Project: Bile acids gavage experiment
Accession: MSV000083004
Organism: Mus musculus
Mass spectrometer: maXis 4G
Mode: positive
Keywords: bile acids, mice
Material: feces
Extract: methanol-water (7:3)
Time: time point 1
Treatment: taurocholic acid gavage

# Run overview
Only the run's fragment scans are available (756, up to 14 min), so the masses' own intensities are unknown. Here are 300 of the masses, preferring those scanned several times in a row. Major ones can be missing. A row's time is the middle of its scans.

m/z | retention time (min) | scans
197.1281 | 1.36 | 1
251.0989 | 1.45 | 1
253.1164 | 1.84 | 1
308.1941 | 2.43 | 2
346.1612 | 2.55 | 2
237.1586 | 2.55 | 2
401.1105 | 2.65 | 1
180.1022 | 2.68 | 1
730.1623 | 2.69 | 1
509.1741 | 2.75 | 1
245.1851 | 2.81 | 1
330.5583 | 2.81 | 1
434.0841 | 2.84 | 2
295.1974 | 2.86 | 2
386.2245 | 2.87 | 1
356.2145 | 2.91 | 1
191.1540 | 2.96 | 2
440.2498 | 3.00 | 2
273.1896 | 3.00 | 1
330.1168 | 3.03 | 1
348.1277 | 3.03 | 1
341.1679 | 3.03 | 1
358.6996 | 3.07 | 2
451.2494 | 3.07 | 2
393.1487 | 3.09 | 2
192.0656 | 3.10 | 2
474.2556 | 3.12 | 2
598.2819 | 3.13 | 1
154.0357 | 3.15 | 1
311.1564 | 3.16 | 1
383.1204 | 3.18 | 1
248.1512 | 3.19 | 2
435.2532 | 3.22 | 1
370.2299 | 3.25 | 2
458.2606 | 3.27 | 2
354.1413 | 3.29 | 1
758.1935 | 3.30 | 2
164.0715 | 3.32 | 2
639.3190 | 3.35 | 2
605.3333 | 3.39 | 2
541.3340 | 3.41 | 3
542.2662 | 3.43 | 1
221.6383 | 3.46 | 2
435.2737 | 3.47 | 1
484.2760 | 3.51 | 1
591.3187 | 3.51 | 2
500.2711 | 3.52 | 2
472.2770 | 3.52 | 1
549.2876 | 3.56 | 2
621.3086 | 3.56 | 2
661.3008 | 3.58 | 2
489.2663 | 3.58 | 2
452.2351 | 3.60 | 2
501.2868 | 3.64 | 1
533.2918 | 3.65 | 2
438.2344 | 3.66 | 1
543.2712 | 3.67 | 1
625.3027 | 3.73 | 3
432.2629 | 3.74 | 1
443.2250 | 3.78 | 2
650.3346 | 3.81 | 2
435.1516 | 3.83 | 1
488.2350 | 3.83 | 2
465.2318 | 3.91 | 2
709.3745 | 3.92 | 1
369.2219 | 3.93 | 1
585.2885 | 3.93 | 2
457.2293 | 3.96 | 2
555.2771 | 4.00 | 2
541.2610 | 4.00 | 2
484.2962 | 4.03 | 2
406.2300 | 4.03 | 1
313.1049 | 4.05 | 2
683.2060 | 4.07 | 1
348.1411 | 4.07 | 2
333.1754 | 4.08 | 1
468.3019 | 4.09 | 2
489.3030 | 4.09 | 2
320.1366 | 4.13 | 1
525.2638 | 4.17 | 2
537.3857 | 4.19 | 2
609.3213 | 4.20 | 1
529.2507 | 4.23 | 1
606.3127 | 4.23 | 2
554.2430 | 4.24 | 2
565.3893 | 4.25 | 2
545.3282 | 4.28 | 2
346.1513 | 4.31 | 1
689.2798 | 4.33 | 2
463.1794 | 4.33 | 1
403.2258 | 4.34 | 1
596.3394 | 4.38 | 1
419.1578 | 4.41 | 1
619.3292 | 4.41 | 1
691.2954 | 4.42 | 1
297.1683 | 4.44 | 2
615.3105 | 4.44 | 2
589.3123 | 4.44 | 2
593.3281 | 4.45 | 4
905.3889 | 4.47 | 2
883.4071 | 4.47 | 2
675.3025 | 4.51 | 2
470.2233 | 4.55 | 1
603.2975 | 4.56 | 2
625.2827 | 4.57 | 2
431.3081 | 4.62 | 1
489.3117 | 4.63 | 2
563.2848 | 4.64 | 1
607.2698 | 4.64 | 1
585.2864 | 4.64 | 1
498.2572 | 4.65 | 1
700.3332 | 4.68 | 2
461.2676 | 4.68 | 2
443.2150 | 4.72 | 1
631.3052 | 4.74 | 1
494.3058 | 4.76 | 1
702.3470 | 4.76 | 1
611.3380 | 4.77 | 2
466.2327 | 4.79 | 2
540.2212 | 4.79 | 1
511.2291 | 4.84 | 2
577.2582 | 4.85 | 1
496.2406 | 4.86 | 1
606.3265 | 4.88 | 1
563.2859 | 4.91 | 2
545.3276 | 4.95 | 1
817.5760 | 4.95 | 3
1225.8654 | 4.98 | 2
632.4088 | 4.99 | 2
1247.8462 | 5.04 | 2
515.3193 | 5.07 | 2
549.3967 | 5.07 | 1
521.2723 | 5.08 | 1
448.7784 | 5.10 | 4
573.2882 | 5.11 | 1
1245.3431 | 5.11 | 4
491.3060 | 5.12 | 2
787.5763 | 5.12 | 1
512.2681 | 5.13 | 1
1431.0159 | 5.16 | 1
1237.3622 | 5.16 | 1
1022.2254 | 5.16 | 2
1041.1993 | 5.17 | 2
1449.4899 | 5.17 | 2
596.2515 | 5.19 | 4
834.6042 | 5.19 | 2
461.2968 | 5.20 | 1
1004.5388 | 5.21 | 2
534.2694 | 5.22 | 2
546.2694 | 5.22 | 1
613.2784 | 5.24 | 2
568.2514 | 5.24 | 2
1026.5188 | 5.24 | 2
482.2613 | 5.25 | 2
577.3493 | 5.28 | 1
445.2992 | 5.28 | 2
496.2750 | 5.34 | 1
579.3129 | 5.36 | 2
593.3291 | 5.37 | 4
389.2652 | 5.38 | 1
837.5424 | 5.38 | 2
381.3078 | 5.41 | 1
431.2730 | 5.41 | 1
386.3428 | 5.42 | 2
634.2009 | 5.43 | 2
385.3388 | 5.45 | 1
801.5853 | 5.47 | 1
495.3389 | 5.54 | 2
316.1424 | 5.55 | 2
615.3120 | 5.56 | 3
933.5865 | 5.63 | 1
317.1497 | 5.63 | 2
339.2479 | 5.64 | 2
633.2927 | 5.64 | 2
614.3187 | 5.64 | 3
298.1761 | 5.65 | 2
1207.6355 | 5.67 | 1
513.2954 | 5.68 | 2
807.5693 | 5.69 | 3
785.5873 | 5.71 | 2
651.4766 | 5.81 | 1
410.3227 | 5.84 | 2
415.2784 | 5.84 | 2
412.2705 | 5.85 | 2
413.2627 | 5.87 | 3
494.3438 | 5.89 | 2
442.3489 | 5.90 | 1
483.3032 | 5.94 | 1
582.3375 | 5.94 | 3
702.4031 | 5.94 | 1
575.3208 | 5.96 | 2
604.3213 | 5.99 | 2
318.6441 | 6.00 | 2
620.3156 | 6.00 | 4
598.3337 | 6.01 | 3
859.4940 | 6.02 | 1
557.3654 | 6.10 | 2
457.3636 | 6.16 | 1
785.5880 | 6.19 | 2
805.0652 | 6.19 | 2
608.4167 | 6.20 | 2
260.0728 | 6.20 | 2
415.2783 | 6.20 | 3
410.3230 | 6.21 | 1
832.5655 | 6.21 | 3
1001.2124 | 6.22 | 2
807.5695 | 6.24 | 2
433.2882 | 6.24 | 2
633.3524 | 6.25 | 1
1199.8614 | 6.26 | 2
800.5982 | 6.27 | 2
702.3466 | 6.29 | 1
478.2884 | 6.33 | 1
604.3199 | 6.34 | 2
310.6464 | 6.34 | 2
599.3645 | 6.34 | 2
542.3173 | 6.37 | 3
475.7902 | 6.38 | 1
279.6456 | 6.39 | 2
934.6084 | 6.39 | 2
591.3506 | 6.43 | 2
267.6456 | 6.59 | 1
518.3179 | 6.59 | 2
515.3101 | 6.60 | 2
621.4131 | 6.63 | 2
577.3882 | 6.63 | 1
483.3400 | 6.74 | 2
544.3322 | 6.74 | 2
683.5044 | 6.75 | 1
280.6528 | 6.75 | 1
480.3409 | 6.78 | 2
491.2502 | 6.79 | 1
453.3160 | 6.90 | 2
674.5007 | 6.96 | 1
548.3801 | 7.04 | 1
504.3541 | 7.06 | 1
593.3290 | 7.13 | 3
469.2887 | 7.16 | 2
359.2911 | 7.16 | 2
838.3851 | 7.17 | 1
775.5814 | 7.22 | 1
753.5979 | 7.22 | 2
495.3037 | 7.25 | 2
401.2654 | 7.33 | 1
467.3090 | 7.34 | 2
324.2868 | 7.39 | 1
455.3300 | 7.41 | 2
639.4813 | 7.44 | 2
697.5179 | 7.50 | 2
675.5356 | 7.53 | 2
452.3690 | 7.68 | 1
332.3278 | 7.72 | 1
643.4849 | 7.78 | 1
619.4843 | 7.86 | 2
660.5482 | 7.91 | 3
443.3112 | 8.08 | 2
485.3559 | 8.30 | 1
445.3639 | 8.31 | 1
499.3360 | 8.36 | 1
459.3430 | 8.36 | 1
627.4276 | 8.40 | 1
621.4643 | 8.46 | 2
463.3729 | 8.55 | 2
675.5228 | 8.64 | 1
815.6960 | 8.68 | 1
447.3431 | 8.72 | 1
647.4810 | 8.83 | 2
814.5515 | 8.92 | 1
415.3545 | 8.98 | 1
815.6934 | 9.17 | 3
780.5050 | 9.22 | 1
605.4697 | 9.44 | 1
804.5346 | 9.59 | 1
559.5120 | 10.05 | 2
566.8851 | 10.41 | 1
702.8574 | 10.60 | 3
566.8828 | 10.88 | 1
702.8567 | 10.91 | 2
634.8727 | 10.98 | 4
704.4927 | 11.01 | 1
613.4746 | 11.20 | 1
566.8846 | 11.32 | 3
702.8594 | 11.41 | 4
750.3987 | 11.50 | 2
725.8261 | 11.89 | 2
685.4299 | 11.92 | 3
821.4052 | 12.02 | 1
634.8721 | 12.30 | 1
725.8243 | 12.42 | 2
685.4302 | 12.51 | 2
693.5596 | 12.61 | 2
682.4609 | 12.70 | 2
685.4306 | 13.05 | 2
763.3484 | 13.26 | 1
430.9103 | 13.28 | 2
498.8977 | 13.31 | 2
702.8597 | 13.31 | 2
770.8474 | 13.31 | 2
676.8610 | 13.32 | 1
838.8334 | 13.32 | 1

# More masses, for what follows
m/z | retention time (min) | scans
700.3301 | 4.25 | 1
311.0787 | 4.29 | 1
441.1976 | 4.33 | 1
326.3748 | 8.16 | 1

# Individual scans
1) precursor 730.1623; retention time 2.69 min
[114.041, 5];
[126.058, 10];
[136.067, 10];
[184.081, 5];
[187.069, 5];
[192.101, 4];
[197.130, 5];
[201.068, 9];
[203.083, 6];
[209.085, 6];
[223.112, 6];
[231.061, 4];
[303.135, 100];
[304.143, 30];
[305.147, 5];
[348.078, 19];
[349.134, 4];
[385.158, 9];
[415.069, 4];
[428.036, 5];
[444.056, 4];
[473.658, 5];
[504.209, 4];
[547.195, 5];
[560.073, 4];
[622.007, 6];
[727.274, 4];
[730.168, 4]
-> [M+H]+ of C23H37N7O14P2S; best candidate, uncertain: 3'-dephospho-acetyl-coenzyme A, CC(=O)SCCNC(=O)CCNC(=O)C(O)C(C)(C)COP(=O)(O)OP(=O)(O)OCC1OC(n2cnc3c(N)ncnc32)C(O)C1O. Likely class: Fatty Acyls.
Candidates for C23H37N7O14P2S [M+H]+, with the chance of each: 67% 3'-dephospho-acetyl-coenzyme A, CC(=O)SCCNC(=O)CCNC(=O)C(O)C(C)(C)COP(=O)(O)OP(=O)(O)OCC1OC(n2cnc3c(N)ncnc32)C(O)C1O; 33% something else

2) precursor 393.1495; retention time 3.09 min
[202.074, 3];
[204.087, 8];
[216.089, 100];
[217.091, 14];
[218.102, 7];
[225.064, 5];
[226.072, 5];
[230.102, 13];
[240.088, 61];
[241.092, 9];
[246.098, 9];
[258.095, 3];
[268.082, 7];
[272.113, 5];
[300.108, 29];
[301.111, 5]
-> [M+H]+ of C16H20N6O6; best candidate, uncertain: COC(=O)NC(C(=O)OC)C(O)Cc1c(C)nc2n(C)c3nc[nH]c3c(=O)n12. Likely class: Carboxylic acids and derivatives.
Fragment ions: 300.108: C14H14N5O3+ loss of C2H7NO3; 272.113: C12H18NO6+ loss of C4H3N5; 218.102: C9H16NO5+ loss of C7H5N5O; 216.089: C10H10N5O+ loss of C6H11NO5
Candidates for C16H20N6O6 [M+H]+, with the chance of each: 64% COC(=O)NC(C(=O)OC)C(O)Cc1c(C)nc2n(C)c3nc[nH]c3c(=O)n12; 3% COC(=O)NC(CC(O)c1c(C)nc2n(C)c3nc[nH]c3c(=O)n12)C(=O)OC (in silico); 33% something else

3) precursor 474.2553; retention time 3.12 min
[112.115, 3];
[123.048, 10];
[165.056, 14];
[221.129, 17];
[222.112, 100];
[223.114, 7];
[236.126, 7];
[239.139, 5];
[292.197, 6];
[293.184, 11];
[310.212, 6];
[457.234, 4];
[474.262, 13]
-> [M+H]+ of C25H35N3O6, probably Di-dihydrocaffeoyl spermidine, O=C(CCc1ccc(O)c(O)c1)NCCCCNCCCNC(=O)CCc1ccc(O)c(O)c1. Likely class: Phenols.
Fragment ions: 474.262: C25H36N3O6+ precursor; 457.234: C25H33N2O6+ loss of NH3; 310.212: C16H28N3O3+ loss of C9H8O3; 239.139: C12H19N2O3+ from *NCCCNC(=O)CCc1ccc(O)c(O)c1; 222.112: C12H16NO3+ from *CCCNC(=O)CCc1ccc(O)c(O)c1; 221.129: C12H17N2O2+; 165.056: C12H7N+•
Candidates for C25H35N3O6 [M+H]+, with the chance of each: 76% Di-dihydrocaffeoyl spermidine, O=C(CCc1ccc(O)c(O)c1)NCCCCNCCCNC(=O)CCc1ccc(O)c(O)c1; 6% NCCCCN(CCCNC(=O)CCc1ccc(O)c(O)c1)C(=O)CCc1ccc(O)c(O)c1; 3% NCCCNCCCCN(C(=O)CCc1ccc(O)c(O)c1)C(=O)CCc1ccc(O)c(O)c1; 3% NCCCN(CCCCNC(=O)CCc1ccc(O)c(O)c1)C(=O)CCc1ccc(O)c(O)c1; 12% something else

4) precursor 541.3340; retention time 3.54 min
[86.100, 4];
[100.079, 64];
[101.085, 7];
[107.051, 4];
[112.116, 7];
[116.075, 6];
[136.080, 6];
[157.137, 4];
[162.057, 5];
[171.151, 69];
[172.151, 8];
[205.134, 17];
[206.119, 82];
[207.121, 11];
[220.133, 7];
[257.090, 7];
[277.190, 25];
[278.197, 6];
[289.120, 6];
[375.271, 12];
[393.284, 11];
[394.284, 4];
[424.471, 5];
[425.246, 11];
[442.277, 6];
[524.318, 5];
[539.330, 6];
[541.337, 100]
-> C30H45N4O5+; most likely C30H44N4O5 as [M+H]+. No structure assigned.

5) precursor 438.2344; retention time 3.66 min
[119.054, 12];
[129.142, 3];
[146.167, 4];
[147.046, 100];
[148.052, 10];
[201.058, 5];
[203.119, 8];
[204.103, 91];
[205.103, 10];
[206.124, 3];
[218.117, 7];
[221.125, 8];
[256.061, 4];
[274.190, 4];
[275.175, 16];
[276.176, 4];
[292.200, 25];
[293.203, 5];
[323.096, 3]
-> [M+H]+ of C25H31N3O4; best candidate, uncertain: Dicoumaroyl Spermidine, O=C(C=Cc1ccc(O)cc1)NCCCCNCCCNC(=O)C=Cc1ccc(O)cc1.

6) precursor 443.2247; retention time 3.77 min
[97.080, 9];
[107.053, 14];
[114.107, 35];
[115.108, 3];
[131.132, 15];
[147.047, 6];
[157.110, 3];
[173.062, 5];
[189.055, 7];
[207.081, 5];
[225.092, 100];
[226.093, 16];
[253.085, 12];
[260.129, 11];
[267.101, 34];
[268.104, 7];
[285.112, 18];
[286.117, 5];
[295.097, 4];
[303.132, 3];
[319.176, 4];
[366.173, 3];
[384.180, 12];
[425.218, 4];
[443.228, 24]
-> C23H31N4O5+; most likely C23H30N4O5 as [M+H]+. No structure assigned.
Fragment ions: 443.228: C23H31N4O5+ precursor; 384.180: C22H26NO5+ loss of CH5N3; 319.176: C16H23N4O3+ loss of C7H8O2; 295.097: C18H15O4+ loss of C5H16N4O; 285.112: C17H17O4+ loss of C6H14N4O; 260.129: C15H18NO3+ loss of C8H13N3O2; 253.085: C16H13O3+ loss of C7H18N4O2; 225.092: C15H13O2+; 207.081: C15H11O+; 189.055: C11H9O3+

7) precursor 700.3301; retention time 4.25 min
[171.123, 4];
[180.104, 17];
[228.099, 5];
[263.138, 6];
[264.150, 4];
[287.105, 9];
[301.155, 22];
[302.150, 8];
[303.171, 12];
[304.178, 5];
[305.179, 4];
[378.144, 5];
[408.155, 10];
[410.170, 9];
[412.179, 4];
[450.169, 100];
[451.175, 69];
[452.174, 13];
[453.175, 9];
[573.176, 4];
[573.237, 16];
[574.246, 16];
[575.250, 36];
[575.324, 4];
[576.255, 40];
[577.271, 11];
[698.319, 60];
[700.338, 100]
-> [M+Na]+ of C32H55NO12S; a weak lead is CC(CCC(=O)NCCS(=O)(=O)O)C1CCC2C3C(O)CC4CC(OC5OC(CO)C(O)C(O)C5O)CCC4(C)C3CC(O)C12C or something close to it. Likely class: Steroids and steroid derivatives. Another ion of the same compound would help confirm this.
Fragment ions: 700.338: C32H55NNaO12S+ precursor; 451.175: C21H32NaO7S+; 408.155: C13H30NO11S+; 378.144: C12H28NO10S+; 305.179: C15H29O4S+; 228.099: C12H15NNaO2+

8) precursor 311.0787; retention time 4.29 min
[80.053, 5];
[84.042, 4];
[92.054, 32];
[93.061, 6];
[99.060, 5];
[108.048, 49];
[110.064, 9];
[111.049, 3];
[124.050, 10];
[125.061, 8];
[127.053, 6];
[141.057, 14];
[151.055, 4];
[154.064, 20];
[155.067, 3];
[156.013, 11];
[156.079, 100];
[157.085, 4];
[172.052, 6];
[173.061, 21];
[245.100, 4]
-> C12H14N4O4S, [M+H]+: Sulfadimethoxine or an isomer (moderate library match). COc1cc(NS(=O)(=O)c2ccc(N)cc2)nc(OC)n1. (Benzene and substituted derivatives).
Fragment ions: 141.057: C10H7N+•; 125.061: C7H9O2+ loss of C5H6N4O2S; 124.050: C5H6N3O+ loss of C7H9NO3S; 108.048: C3H10NOS+; 92.054: C3H10NS+

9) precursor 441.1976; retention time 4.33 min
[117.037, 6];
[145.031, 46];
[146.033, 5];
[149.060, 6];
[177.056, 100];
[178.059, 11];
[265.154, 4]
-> Diferuloyl putrescine, COc1cc(C=CC(=O)NCCCCNC(=O)C=Cc2ccc(O)c(OC)c2)ccc1O; C24H28N2O6, [M+H]+. No standard was run. Likely class: Cinnamic acids and derivatives.
Fragment ions: 177.056: C10H9O3+ feruloyl acylium; 149.060: C9H9O2+ from *C=Cc1ccc(O)c(OC)c1
Candidates for C24H28N2O6 [M+H]+, with the chance of each: 93% Diferuloyl putrescine, COc1cc(C=CC(=O)NCCCCNC(=O)C=Cc2ccc(O)c(OC)c2)ccc1O; 7% something else

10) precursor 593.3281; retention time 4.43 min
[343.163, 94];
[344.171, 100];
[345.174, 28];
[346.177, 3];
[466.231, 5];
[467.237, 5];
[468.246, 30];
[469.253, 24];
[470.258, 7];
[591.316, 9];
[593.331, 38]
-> C33H45N4O6+; most likely C33H44N4O6 as [M+H]+. No structure assigned. Likely class: Tetrapyrroles and derivatives.
Fragment ions: 593.331: C33H45N4O6+ precursor; 466.231: C26H32N3O5+ loss of C7H13NO; 344.171: C14H24N4O6+•
Candidates for C33H44N4O6 [M+H]+, with the chance of each: 12% CCC1=C(C)C(=O)NC1CC1=NC(=Cc2[nH]c(CC3NC(=O)C(CC)C3C)c(C)c2CCC(=O)O)C(CCC(=O)O)=C1C (in silico); 4% CCC=C(C)C(Cc1[nH]c(C=C2N=C(CC3NC(=O)C(C)=C3CC)C(C)=C2CCC(=O)O)c(CCC(=O)O)c1C)NC=O; 84% something else

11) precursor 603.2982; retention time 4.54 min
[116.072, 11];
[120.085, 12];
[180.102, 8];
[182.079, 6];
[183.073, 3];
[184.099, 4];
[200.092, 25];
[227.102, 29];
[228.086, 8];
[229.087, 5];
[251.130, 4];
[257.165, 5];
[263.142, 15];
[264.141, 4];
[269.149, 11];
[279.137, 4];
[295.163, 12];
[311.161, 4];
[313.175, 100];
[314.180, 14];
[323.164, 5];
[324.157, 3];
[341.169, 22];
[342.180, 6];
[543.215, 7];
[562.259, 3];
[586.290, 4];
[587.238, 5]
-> C30H43N4O9+; most likely C30H42N4O9 as [M+H]+. No structure assigned. This scan alone may not settle the call.
Fragment ions: 342.180: C19H24N3O3+; 323.164: C21H23O3+; 313.175: C15H25N2O5+; 269.149: C13H21N2O4+; 257.165: C16H21N2O+; 229.087: C14H13O3+; 228.086: C10H14NO5+; 227.102: C10H15N2O4+; 200.092: C9H14NO4+; 180.102: C10H14NO2+

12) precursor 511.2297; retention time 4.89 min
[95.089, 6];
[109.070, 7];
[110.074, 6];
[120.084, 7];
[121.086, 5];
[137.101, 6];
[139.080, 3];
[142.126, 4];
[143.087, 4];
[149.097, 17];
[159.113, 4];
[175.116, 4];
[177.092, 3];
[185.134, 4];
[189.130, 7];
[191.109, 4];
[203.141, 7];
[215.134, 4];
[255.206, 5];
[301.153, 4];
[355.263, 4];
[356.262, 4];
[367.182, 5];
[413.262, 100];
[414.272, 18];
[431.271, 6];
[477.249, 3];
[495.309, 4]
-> C24H40NaO8S+; most likely C24H40O8S as [M+Na]+. No structure assigned.

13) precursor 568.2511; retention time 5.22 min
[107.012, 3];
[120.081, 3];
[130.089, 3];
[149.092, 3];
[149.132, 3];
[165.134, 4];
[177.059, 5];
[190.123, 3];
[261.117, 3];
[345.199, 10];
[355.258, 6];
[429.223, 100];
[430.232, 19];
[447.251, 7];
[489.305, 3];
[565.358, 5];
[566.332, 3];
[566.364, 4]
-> C26H43NNaO9S+; most likely C26H43NO9S as [M+Na]+. No structure assigned. Another ion of the same compound would help confirm this.
Fragment ions: 430.232: C23H35NaO6+•; 429.223: C23H34NaO6+ loss of C3H9NO3S; 177.059: C7H13O3S+

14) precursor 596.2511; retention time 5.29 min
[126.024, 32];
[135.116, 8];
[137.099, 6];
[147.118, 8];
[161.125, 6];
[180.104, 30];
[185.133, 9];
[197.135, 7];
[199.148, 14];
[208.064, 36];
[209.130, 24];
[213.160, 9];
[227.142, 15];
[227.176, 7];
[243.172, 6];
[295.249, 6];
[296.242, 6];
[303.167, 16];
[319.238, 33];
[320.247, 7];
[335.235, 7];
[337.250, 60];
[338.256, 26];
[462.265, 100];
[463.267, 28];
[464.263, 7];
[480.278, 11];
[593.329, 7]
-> [M+H]+ of C26H45NO10S2; a weak lead is 3-Sulfocholyltaurine, CC(CCC(=O)NCCS(=O)(=O)O)C1CCC2C3C(O)CC4CC(OS(=O)(=O)O)CCC4(C)C3CC(O)C12C or something close to it. Likely class: Steroids and steroid derivatives.
Fragment ions: 480.278: C22H42NO10+ loss of C4H4S2; 296.242: C18H34NS+; 227.142: C16H19O+; 208.064: C7H14NO4S+; 199.148: C15H19+; 197.135: C12H21S+; 185.133: C14H17+; 180.104: C7H18NO2S+; 147.118: C11H15+; 135.116: C10H15+
Candidates for C26H45NO10S2 [M+H]+, with the chance of each: 40% 3-Sulfocholyltaurine, CC(CCC(=O)NCCS(=O)(=O)O)C1CCC2C3C(O)CC4CC(OS(=O)(=O)O)CCC4(C)C3CC(O)C12C; 13% CC(CCC(=O)NCCS(=O)(=O)O)C1CCC2C3C(OS(=O)(=O)O)CC4CC(O)CCC4(C)C3CC(O)C12C; 6% CC(CCC(=O)NCCS(=O)(=O)O)C1CCC2C3C(OS(=O)(=O)O)C(O)C4CC(O)CCC4(C)C3CCC12C; 41% something else

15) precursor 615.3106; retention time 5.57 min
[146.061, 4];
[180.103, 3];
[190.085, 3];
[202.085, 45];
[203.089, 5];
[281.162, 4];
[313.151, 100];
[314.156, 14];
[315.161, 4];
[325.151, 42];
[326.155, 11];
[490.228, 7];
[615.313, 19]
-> [M+Na]+ of C33H44N4O6, probably Urobilinogen, CCC1=C(C)C(Cc2[nH]c(Cc3[nH]c(CC4NC(=O)C(C)=C4CC)c(C)c3CCC(=O)O)c(CCC(=O)O)c2C)NC1=O. Likely class: Tetrapyrroles and derivatives.
Fragment ions: 615.313: C33H44N4NaO6+ precursor; 202.085: C10H13NNaO2+; 146.061: C9H8NO+
Candidates for C33H44N4O6 [M+Na]+, with the chance of each: 72% Urobilinogen, CCC1=C(C)C(Cc2[nH]c(Cc3[nH]c(CC4NC(=O)C(C)=C4CC)c(C)c3CCC(=O)O)c(CCC(=O)O)c2C)NC1=O; 8% CCC1=C(C)C(Cc2[nH]c(Cc3[nH]c(CC4NC(=O)C(CC)=C4C)c(C)c3CCC(=O)O)c(CCC(=O)O)c2C)NC1=O; 20% something else

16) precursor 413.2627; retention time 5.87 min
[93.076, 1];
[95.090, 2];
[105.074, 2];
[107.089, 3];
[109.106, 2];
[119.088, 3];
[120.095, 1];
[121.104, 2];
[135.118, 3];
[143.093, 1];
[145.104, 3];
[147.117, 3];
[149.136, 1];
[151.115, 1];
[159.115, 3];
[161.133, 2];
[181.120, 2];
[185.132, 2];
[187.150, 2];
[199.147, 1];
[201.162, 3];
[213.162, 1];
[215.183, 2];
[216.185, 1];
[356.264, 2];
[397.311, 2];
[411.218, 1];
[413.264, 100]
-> C24H38NaO4+; most likely C24H38O4 as [M+Na]+. No structure assigned.

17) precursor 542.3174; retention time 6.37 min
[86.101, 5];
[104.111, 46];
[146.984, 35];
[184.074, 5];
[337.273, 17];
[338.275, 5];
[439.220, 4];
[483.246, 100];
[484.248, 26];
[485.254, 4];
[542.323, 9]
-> C26H50NNaO7P+; most likely C26H50NO7P as [M+Na]+. No structure assigned. Likely class: Glycerophospholipids.
Fragment ions: 542.323: C26H50NNaO7P+ precursor; 483.246: C23H41NaO7P+ loss of C3H9N; 146.984: C4H4O4P+

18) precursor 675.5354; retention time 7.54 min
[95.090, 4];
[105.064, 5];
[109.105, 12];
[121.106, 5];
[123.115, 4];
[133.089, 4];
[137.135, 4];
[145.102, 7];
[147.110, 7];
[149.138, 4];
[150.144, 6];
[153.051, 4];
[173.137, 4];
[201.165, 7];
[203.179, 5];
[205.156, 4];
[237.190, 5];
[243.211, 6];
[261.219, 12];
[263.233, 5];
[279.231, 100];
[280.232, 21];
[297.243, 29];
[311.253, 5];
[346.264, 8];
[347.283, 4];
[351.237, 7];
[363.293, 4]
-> A weak lead: SM 32:1;O2, C37H75N2O6P, [M+H]+. This scan alone may not settle the call.
Fragment ions: 297.243: C18H33O3+; 279.231: C18H31O2+; 263.233: C13H31N2O3+; 261.219: C13H29N2O3+; 243.211: C18H27+; 203.179: C15H23+; 201.165: C15H21+; 145.102: C11H13+

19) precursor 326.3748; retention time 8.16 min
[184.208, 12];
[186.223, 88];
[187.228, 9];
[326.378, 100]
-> [M]+ of C22H48N: Didecyl-dimethylammonium, CCCCCCCCCC[N+](C)(C)CCCCCCCCCC, or an isomer much like it. Likely class: Organonitrogen compounds.
Fragment ions: 326.378: C22H48N+ precursor; 186.223: C12H28N+ loss of C10H20

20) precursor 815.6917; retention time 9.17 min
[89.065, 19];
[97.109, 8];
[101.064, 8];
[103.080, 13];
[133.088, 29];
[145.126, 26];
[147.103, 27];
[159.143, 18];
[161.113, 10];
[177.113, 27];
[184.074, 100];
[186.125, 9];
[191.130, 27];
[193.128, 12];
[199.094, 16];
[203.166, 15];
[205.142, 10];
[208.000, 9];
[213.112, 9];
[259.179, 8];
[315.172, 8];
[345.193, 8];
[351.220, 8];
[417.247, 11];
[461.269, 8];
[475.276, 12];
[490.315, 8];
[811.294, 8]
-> Level 3: SM 42:1;O2 | C47H95N2O6P | [M+H]+. Sum composition; the individual chains are not resolved.
Fragment ions: 345.193: C16H30N2O4P+; 208.000: C5H7NO6P+; 203.166: C11H23O3+; 191.130: C12H17NO+•; 184.074: C5H15NO4P+

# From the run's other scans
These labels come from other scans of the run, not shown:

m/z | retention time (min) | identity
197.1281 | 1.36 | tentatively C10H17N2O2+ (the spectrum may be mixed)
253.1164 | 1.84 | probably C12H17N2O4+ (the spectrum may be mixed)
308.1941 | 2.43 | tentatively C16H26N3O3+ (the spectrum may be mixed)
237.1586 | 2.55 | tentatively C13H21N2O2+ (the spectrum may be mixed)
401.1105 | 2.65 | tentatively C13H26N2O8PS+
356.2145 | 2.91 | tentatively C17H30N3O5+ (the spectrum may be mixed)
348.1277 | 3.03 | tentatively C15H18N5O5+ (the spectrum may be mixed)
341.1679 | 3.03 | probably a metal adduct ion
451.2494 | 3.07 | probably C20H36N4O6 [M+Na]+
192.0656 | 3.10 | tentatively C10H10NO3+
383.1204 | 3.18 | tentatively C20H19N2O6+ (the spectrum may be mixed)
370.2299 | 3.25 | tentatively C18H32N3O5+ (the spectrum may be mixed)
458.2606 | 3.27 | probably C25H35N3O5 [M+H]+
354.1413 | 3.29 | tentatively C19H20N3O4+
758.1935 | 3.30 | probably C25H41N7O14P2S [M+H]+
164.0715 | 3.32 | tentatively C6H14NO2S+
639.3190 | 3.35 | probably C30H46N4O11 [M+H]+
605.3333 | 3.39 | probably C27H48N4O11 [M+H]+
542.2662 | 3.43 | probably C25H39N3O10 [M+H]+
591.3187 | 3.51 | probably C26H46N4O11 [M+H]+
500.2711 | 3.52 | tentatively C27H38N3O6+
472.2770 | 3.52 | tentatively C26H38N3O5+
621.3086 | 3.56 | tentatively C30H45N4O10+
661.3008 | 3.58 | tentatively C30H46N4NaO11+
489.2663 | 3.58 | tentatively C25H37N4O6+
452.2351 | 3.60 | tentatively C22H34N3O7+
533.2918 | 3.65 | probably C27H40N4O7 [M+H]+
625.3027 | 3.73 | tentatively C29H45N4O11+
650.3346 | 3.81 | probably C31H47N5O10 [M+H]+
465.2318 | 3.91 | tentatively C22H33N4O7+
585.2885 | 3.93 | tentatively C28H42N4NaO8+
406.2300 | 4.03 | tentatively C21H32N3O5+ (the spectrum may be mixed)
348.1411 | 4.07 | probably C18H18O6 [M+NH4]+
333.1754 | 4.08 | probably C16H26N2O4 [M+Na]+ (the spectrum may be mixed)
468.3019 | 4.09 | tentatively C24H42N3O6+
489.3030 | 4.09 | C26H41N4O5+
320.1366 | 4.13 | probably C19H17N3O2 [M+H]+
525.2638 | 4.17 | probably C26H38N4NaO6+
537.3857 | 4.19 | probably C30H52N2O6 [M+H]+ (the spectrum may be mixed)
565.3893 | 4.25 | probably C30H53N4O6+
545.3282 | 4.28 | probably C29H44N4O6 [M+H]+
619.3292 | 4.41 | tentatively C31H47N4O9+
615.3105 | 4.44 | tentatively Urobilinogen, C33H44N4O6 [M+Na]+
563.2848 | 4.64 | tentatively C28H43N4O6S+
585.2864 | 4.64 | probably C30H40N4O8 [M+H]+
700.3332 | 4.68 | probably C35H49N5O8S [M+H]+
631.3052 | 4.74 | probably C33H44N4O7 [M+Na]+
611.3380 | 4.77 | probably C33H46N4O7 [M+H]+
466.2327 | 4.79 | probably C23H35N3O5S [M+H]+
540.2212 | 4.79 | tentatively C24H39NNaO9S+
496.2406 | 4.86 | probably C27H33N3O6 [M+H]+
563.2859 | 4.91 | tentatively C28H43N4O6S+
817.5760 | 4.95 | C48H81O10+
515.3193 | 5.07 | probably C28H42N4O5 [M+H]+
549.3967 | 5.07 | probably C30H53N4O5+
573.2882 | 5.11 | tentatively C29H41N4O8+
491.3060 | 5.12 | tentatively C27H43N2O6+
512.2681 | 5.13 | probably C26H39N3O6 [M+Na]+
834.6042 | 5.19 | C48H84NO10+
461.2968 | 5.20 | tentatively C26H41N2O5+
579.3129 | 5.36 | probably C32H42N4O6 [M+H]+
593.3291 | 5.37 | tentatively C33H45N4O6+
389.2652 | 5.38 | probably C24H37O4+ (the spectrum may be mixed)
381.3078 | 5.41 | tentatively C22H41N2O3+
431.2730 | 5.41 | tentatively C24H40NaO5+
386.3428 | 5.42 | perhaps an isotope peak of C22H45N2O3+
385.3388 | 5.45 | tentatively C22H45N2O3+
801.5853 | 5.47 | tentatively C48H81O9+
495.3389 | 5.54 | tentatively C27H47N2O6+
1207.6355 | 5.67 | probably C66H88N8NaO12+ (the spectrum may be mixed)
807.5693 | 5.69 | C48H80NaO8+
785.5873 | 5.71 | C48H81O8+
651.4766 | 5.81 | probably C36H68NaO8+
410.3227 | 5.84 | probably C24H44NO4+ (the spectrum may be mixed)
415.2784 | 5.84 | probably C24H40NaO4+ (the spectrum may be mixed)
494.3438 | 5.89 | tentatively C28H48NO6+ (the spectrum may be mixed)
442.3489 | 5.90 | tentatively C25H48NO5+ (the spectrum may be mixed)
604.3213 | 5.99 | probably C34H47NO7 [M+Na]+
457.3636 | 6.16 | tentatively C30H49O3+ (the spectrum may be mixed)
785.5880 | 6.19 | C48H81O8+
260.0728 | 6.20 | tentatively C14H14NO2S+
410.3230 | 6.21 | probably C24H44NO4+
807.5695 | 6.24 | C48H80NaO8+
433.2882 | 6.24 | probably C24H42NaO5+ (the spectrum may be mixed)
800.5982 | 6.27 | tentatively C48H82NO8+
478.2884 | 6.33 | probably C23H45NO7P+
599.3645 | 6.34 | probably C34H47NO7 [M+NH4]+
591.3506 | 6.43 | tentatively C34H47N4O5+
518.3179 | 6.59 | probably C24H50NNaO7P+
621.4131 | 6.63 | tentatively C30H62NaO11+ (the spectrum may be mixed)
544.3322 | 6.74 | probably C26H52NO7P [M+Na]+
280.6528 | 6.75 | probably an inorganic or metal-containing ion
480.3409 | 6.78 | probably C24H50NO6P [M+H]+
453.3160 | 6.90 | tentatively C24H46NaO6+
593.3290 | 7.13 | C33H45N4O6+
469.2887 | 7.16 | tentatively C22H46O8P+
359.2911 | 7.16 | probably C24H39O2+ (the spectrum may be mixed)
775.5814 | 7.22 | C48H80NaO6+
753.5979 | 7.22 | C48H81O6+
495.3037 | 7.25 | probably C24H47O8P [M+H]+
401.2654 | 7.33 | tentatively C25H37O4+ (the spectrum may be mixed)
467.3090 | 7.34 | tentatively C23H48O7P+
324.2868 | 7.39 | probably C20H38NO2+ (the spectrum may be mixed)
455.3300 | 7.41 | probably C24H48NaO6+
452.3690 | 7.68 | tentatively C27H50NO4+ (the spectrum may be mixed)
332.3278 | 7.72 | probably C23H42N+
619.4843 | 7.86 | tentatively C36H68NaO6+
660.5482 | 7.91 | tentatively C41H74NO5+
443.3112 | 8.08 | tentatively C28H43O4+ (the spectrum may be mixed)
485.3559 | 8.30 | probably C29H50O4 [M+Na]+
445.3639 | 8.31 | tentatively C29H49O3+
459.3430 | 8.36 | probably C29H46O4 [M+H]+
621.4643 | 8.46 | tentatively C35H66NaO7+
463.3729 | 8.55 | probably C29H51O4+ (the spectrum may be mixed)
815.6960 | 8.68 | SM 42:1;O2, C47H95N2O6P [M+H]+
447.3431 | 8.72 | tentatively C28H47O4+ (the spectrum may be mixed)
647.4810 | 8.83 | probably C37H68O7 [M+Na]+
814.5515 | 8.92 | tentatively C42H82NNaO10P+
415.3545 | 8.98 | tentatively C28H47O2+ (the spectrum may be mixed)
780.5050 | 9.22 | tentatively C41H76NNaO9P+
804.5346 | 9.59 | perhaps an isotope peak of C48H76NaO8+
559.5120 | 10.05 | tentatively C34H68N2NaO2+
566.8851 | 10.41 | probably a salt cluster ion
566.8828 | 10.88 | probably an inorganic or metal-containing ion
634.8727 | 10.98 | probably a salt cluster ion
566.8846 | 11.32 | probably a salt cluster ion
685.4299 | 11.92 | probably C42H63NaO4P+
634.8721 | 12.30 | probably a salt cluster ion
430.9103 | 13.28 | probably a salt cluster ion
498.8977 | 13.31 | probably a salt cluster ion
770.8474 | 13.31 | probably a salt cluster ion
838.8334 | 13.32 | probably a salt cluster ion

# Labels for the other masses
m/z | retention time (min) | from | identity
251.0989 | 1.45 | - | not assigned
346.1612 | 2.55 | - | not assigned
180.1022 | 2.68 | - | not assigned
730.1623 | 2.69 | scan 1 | tentatively 3'-dephospho-acetyl-coenzyme A, C23H37N7O14P2S [M+H]+
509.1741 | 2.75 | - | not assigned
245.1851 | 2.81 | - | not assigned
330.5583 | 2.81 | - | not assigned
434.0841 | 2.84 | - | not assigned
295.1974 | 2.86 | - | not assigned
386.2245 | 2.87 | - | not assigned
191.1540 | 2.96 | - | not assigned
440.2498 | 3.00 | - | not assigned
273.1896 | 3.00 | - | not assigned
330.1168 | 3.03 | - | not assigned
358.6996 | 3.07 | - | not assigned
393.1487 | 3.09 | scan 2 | tentatively COC(=O)NC(C(=O)OC)C(O)Cc1c(C)nc2n(C)c3nc[nH]c3c(=O)n12, C16H20N6O6 [M+H]+
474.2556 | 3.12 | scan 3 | likely Di-dihydrocaffeoyl spermidine, C25H35N3O6 [M+H]+
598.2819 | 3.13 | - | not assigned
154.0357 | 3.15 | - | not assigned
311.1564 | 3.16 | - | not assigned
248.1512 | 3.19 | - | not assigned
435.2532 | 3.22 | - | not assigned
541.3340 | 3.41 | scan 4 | probably C30H44N4O5 [M+H]+
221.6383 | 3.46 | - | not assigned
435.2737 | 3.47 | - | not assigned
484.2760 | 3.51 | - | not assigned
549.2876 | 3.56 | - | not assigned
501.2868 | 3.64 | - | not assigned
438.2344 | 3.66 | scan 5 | tentatively Dicoumaroyl Spermidine, C25H31N3O4 [M+H]+
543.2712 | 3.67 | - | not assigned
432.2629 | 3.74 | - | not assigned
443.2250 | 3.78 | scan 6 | probably C23H30N4O5 [M+H]+
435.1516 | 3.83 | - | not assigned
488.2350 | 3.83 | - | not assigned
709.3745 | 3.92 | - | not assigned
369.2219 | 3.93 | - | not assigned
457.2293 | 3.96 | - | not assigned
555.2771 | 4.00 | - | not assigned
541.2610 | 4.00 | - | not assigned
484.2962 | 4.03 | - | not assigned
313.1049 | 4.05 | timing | probably [M+H-H2O]+ of the molecule that gives 348.1411 (C18H18O6)
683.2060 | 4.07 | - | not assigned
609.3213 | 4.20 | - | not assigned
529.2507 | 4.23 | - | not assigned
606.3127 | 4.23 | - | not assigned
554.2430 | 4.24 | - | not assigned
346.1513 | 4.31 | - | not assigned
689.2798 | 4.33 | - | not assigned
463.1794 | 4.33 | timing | probably [M+Na]+ of the molecule that gives 441.1976 (Diferuloyl putrescine)
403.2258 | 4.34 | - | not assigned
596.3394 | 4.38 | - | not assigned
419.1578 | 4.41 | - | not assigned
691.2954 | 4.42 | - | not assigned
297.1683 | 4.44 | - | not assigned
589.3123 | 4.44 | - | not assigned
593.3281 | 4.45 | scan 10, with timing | probably [M+H]+ of the molecule that gives 615.3105 (tentatively Urobilinogen)
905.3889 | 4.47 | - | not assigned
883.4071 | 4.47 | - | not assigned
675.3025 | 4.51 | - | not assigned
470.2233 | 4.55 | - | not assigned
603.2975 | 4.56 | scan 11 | probably C30H42N4O9 [M+H]+
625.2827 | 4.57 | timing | probably [M+Na]+ of the molecule that gives 603.2975 (C30H42N4O9)
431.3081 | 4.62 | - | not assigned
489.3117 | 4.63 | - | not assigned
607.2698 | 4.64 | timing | probably [M+Na]+ of the molecule that gives 585.2864 (C30H40N4O8)
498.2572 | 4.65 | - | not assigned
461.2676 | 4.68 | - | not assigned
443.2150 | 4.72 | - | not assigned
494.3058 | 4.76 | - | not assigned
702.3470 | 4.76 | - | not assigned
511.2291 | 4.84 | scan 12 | probably C24H40O8S [M+Na]+
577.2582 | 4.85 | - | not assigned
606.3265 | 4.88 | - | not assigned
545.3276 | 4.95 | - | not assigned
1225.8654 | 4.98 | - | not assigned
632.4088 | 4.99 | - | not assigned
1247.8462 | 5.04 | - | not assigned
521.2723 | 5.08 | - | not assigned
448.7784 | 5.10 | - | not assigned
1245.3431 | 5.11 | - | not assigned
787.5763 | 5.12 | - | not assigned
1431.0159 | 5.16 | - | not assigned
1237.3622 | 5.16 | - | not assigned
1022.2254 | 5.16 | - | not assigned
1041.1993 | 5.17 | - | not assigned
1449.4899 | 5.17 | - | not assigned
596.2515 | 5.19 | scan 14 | tentatively 3-Sulfocholyltaurine or an isomer, C26H45NO10S2 [M+H]+
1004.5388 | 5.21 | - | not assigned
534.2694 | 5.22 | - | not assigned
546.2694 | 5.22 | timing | probably [M+H]+ of the molecule that gives 568.2514 (C26H43NO9S)
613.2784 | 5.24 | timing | probably [M+NH4]+ of the molecule that gives 596.2515 (tentatively 3-Sulfocholyltaurine or an isomer)
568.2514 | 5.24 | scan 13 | probably C26H43NO9S [M+Na]+
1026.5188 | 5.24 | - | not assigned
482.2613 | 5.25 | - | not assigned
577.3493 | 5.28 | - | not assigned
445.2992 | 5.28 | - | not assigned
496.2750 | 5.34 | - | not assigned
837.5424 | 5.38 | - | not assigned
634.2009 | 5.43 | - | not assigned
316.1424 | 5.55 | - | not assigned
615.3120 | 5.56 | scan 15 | likely Urobilinogen, C33H44N4O6 [M+Na]+
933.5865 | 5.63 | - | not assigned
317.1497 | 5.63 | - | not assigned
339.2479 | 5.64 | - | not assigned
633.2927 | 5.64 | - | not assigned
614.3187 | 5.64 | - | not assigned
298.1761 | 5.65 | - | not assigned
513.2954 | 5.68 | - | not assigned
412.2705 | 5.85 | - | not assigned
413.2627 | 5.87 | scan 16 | probably C24H38O4 [M+Na]+
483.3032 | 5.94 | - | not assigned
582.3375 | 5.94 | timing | probably [M+H]+ of the molecule that gives 604.3213 (C34H47NO7)
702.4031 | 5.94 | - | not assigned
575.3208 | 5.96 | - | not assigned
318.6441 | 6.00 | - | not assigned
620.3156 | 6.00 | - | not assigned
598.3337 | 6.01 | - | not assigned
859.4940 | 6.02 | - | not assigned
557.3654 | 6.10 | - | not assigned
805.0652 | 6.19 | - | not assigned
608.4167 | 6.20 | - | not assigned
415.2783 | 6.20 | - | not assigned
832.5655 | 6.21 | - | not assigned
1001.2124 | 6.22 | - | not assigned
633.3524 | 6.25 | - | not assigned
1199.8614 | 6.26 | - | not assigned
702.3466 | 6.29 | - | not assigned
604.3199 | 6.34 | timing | probably [M+Na]+ of the molecule that gives 599.3645 (C34H47NO7)
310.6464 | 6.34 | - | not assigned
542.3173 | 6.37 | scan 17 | probably C26H50NO7P [M+Na]+
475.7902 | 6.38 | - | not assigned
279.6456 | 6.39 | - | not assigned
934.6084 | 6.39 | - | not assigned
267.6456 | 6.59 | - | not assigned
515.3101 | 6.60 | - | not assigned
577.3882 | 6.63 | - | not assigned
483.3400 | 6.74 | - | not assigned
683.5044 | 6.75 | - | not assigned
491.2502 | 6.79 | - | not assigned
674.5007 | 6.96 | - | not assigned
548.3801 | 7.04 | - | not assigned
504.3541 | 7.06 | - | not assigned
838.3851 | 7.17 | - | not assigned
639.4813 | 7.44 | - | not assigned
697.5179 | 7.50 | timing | probably [M+Na]+ of the molecule that gives 675.5356 (tentatively SM 32:1;O2)
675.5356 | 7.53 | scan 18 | tentatively SM 32:1;O2, C37H75N2O6P [M+H]+
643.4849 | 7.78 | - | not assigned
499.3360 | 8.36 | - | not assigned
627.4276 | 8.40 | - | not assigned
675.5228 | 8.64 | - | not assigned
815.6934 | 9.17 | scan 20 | SM 42:1;O2, C47H95N2O6P [M+H]+
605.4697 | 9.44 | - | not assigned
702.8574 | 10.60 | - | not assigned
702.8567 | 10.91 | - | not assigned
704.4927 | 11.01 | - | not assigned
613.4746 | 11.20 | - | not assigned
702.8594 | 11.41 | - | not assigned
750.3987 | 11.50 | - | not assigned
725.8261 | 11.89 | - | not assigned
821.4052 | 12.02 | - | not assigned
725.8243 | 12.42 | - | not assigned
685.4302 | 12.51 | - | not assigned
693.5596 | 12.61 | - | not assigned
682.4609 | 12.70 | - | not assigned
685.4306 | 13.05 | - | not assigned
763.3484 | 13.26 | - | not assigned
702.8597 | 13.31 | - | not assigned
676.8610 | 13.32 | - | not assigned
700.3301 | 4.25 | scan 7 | tentatively CC(CCC(=O)NCCS(=O)(=O)O)C1CCC2C3C(O)CC4CC(OC5OC(CO)C(O)C(O)C5O)CCC4(C)C3CC(O)C12C or an isomer, C32H55NO12S [M+Na]+
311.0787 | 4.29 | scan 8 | tentatively Sulfadimethoxine or an isomer, C12H14N4O4S [M+H]+, often an added standard
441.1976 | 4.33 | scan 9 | Diferuloyl putrescine, C24H28N2O6 [M+H]+
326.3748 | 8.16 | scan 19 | Didecyl-dimethylammonium or an isomer, C22H48N [M]+, usually a lab contaminant

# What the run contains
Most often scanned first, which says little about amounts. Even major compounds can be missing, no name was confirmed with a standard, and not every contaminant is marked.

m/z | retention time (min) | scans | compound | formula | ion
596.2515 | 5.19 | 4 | tentatively 3-Sulfocholyltaurine or an isomer | C26H45NO10S2 | [M+H]+
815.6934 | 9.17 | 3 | SM 42:1;O2 | C47H95N2O6P | [M+H]+
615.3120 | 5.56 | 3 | likely Urobilinogen | C33H44N4O6 | [M+Na]+
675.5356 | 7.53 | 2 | tentatively SM 32:1;O2 | C37H75N2O6P | [M+H]+
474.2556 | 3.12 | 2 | likely Di-dihydrocaffeoyl spermidine | C25H35N3O6 | [M+H]+
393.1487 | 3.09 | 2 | tentatively COC(=O)NC(C(=O)OC)C(O)Cc1c(C)nc2n(C)c3nc[nH]c3c(=O)n12 | C16H20N6O6 | [M+H]+
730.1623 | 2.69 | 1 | tentatively 3'-dephospho-acetyl-coenzyme A | C23H37N7O14P2S | [M+H]+
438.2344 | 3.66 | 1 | tentatively Dicoumaroyl Spermidine | C25H31N3O4 | [M+H]+
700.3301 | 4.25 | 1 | tentatively CC(CCC(=O)NCCS(=O)(=O)O)C1CCC2C3C(O)CC4CC(OC5OC(CO)C(O)C(O)C5O)CCC4(C)C3CC(O)C12C or an isomer | C32H55NO12S | [M+Na]+
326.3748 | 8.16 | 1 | Didecyl-dimethylammonium or an isomer, usually a lab contaminant | C22H48N | [M]+
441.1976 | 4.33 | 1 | Diferuloyl putrescine | C24H28N2O6 | [M+H]+
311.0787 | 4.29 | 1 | tentatively Sulfadimethoxine or an isomer, often an added standard | C12H14N4O4S | [M+H]+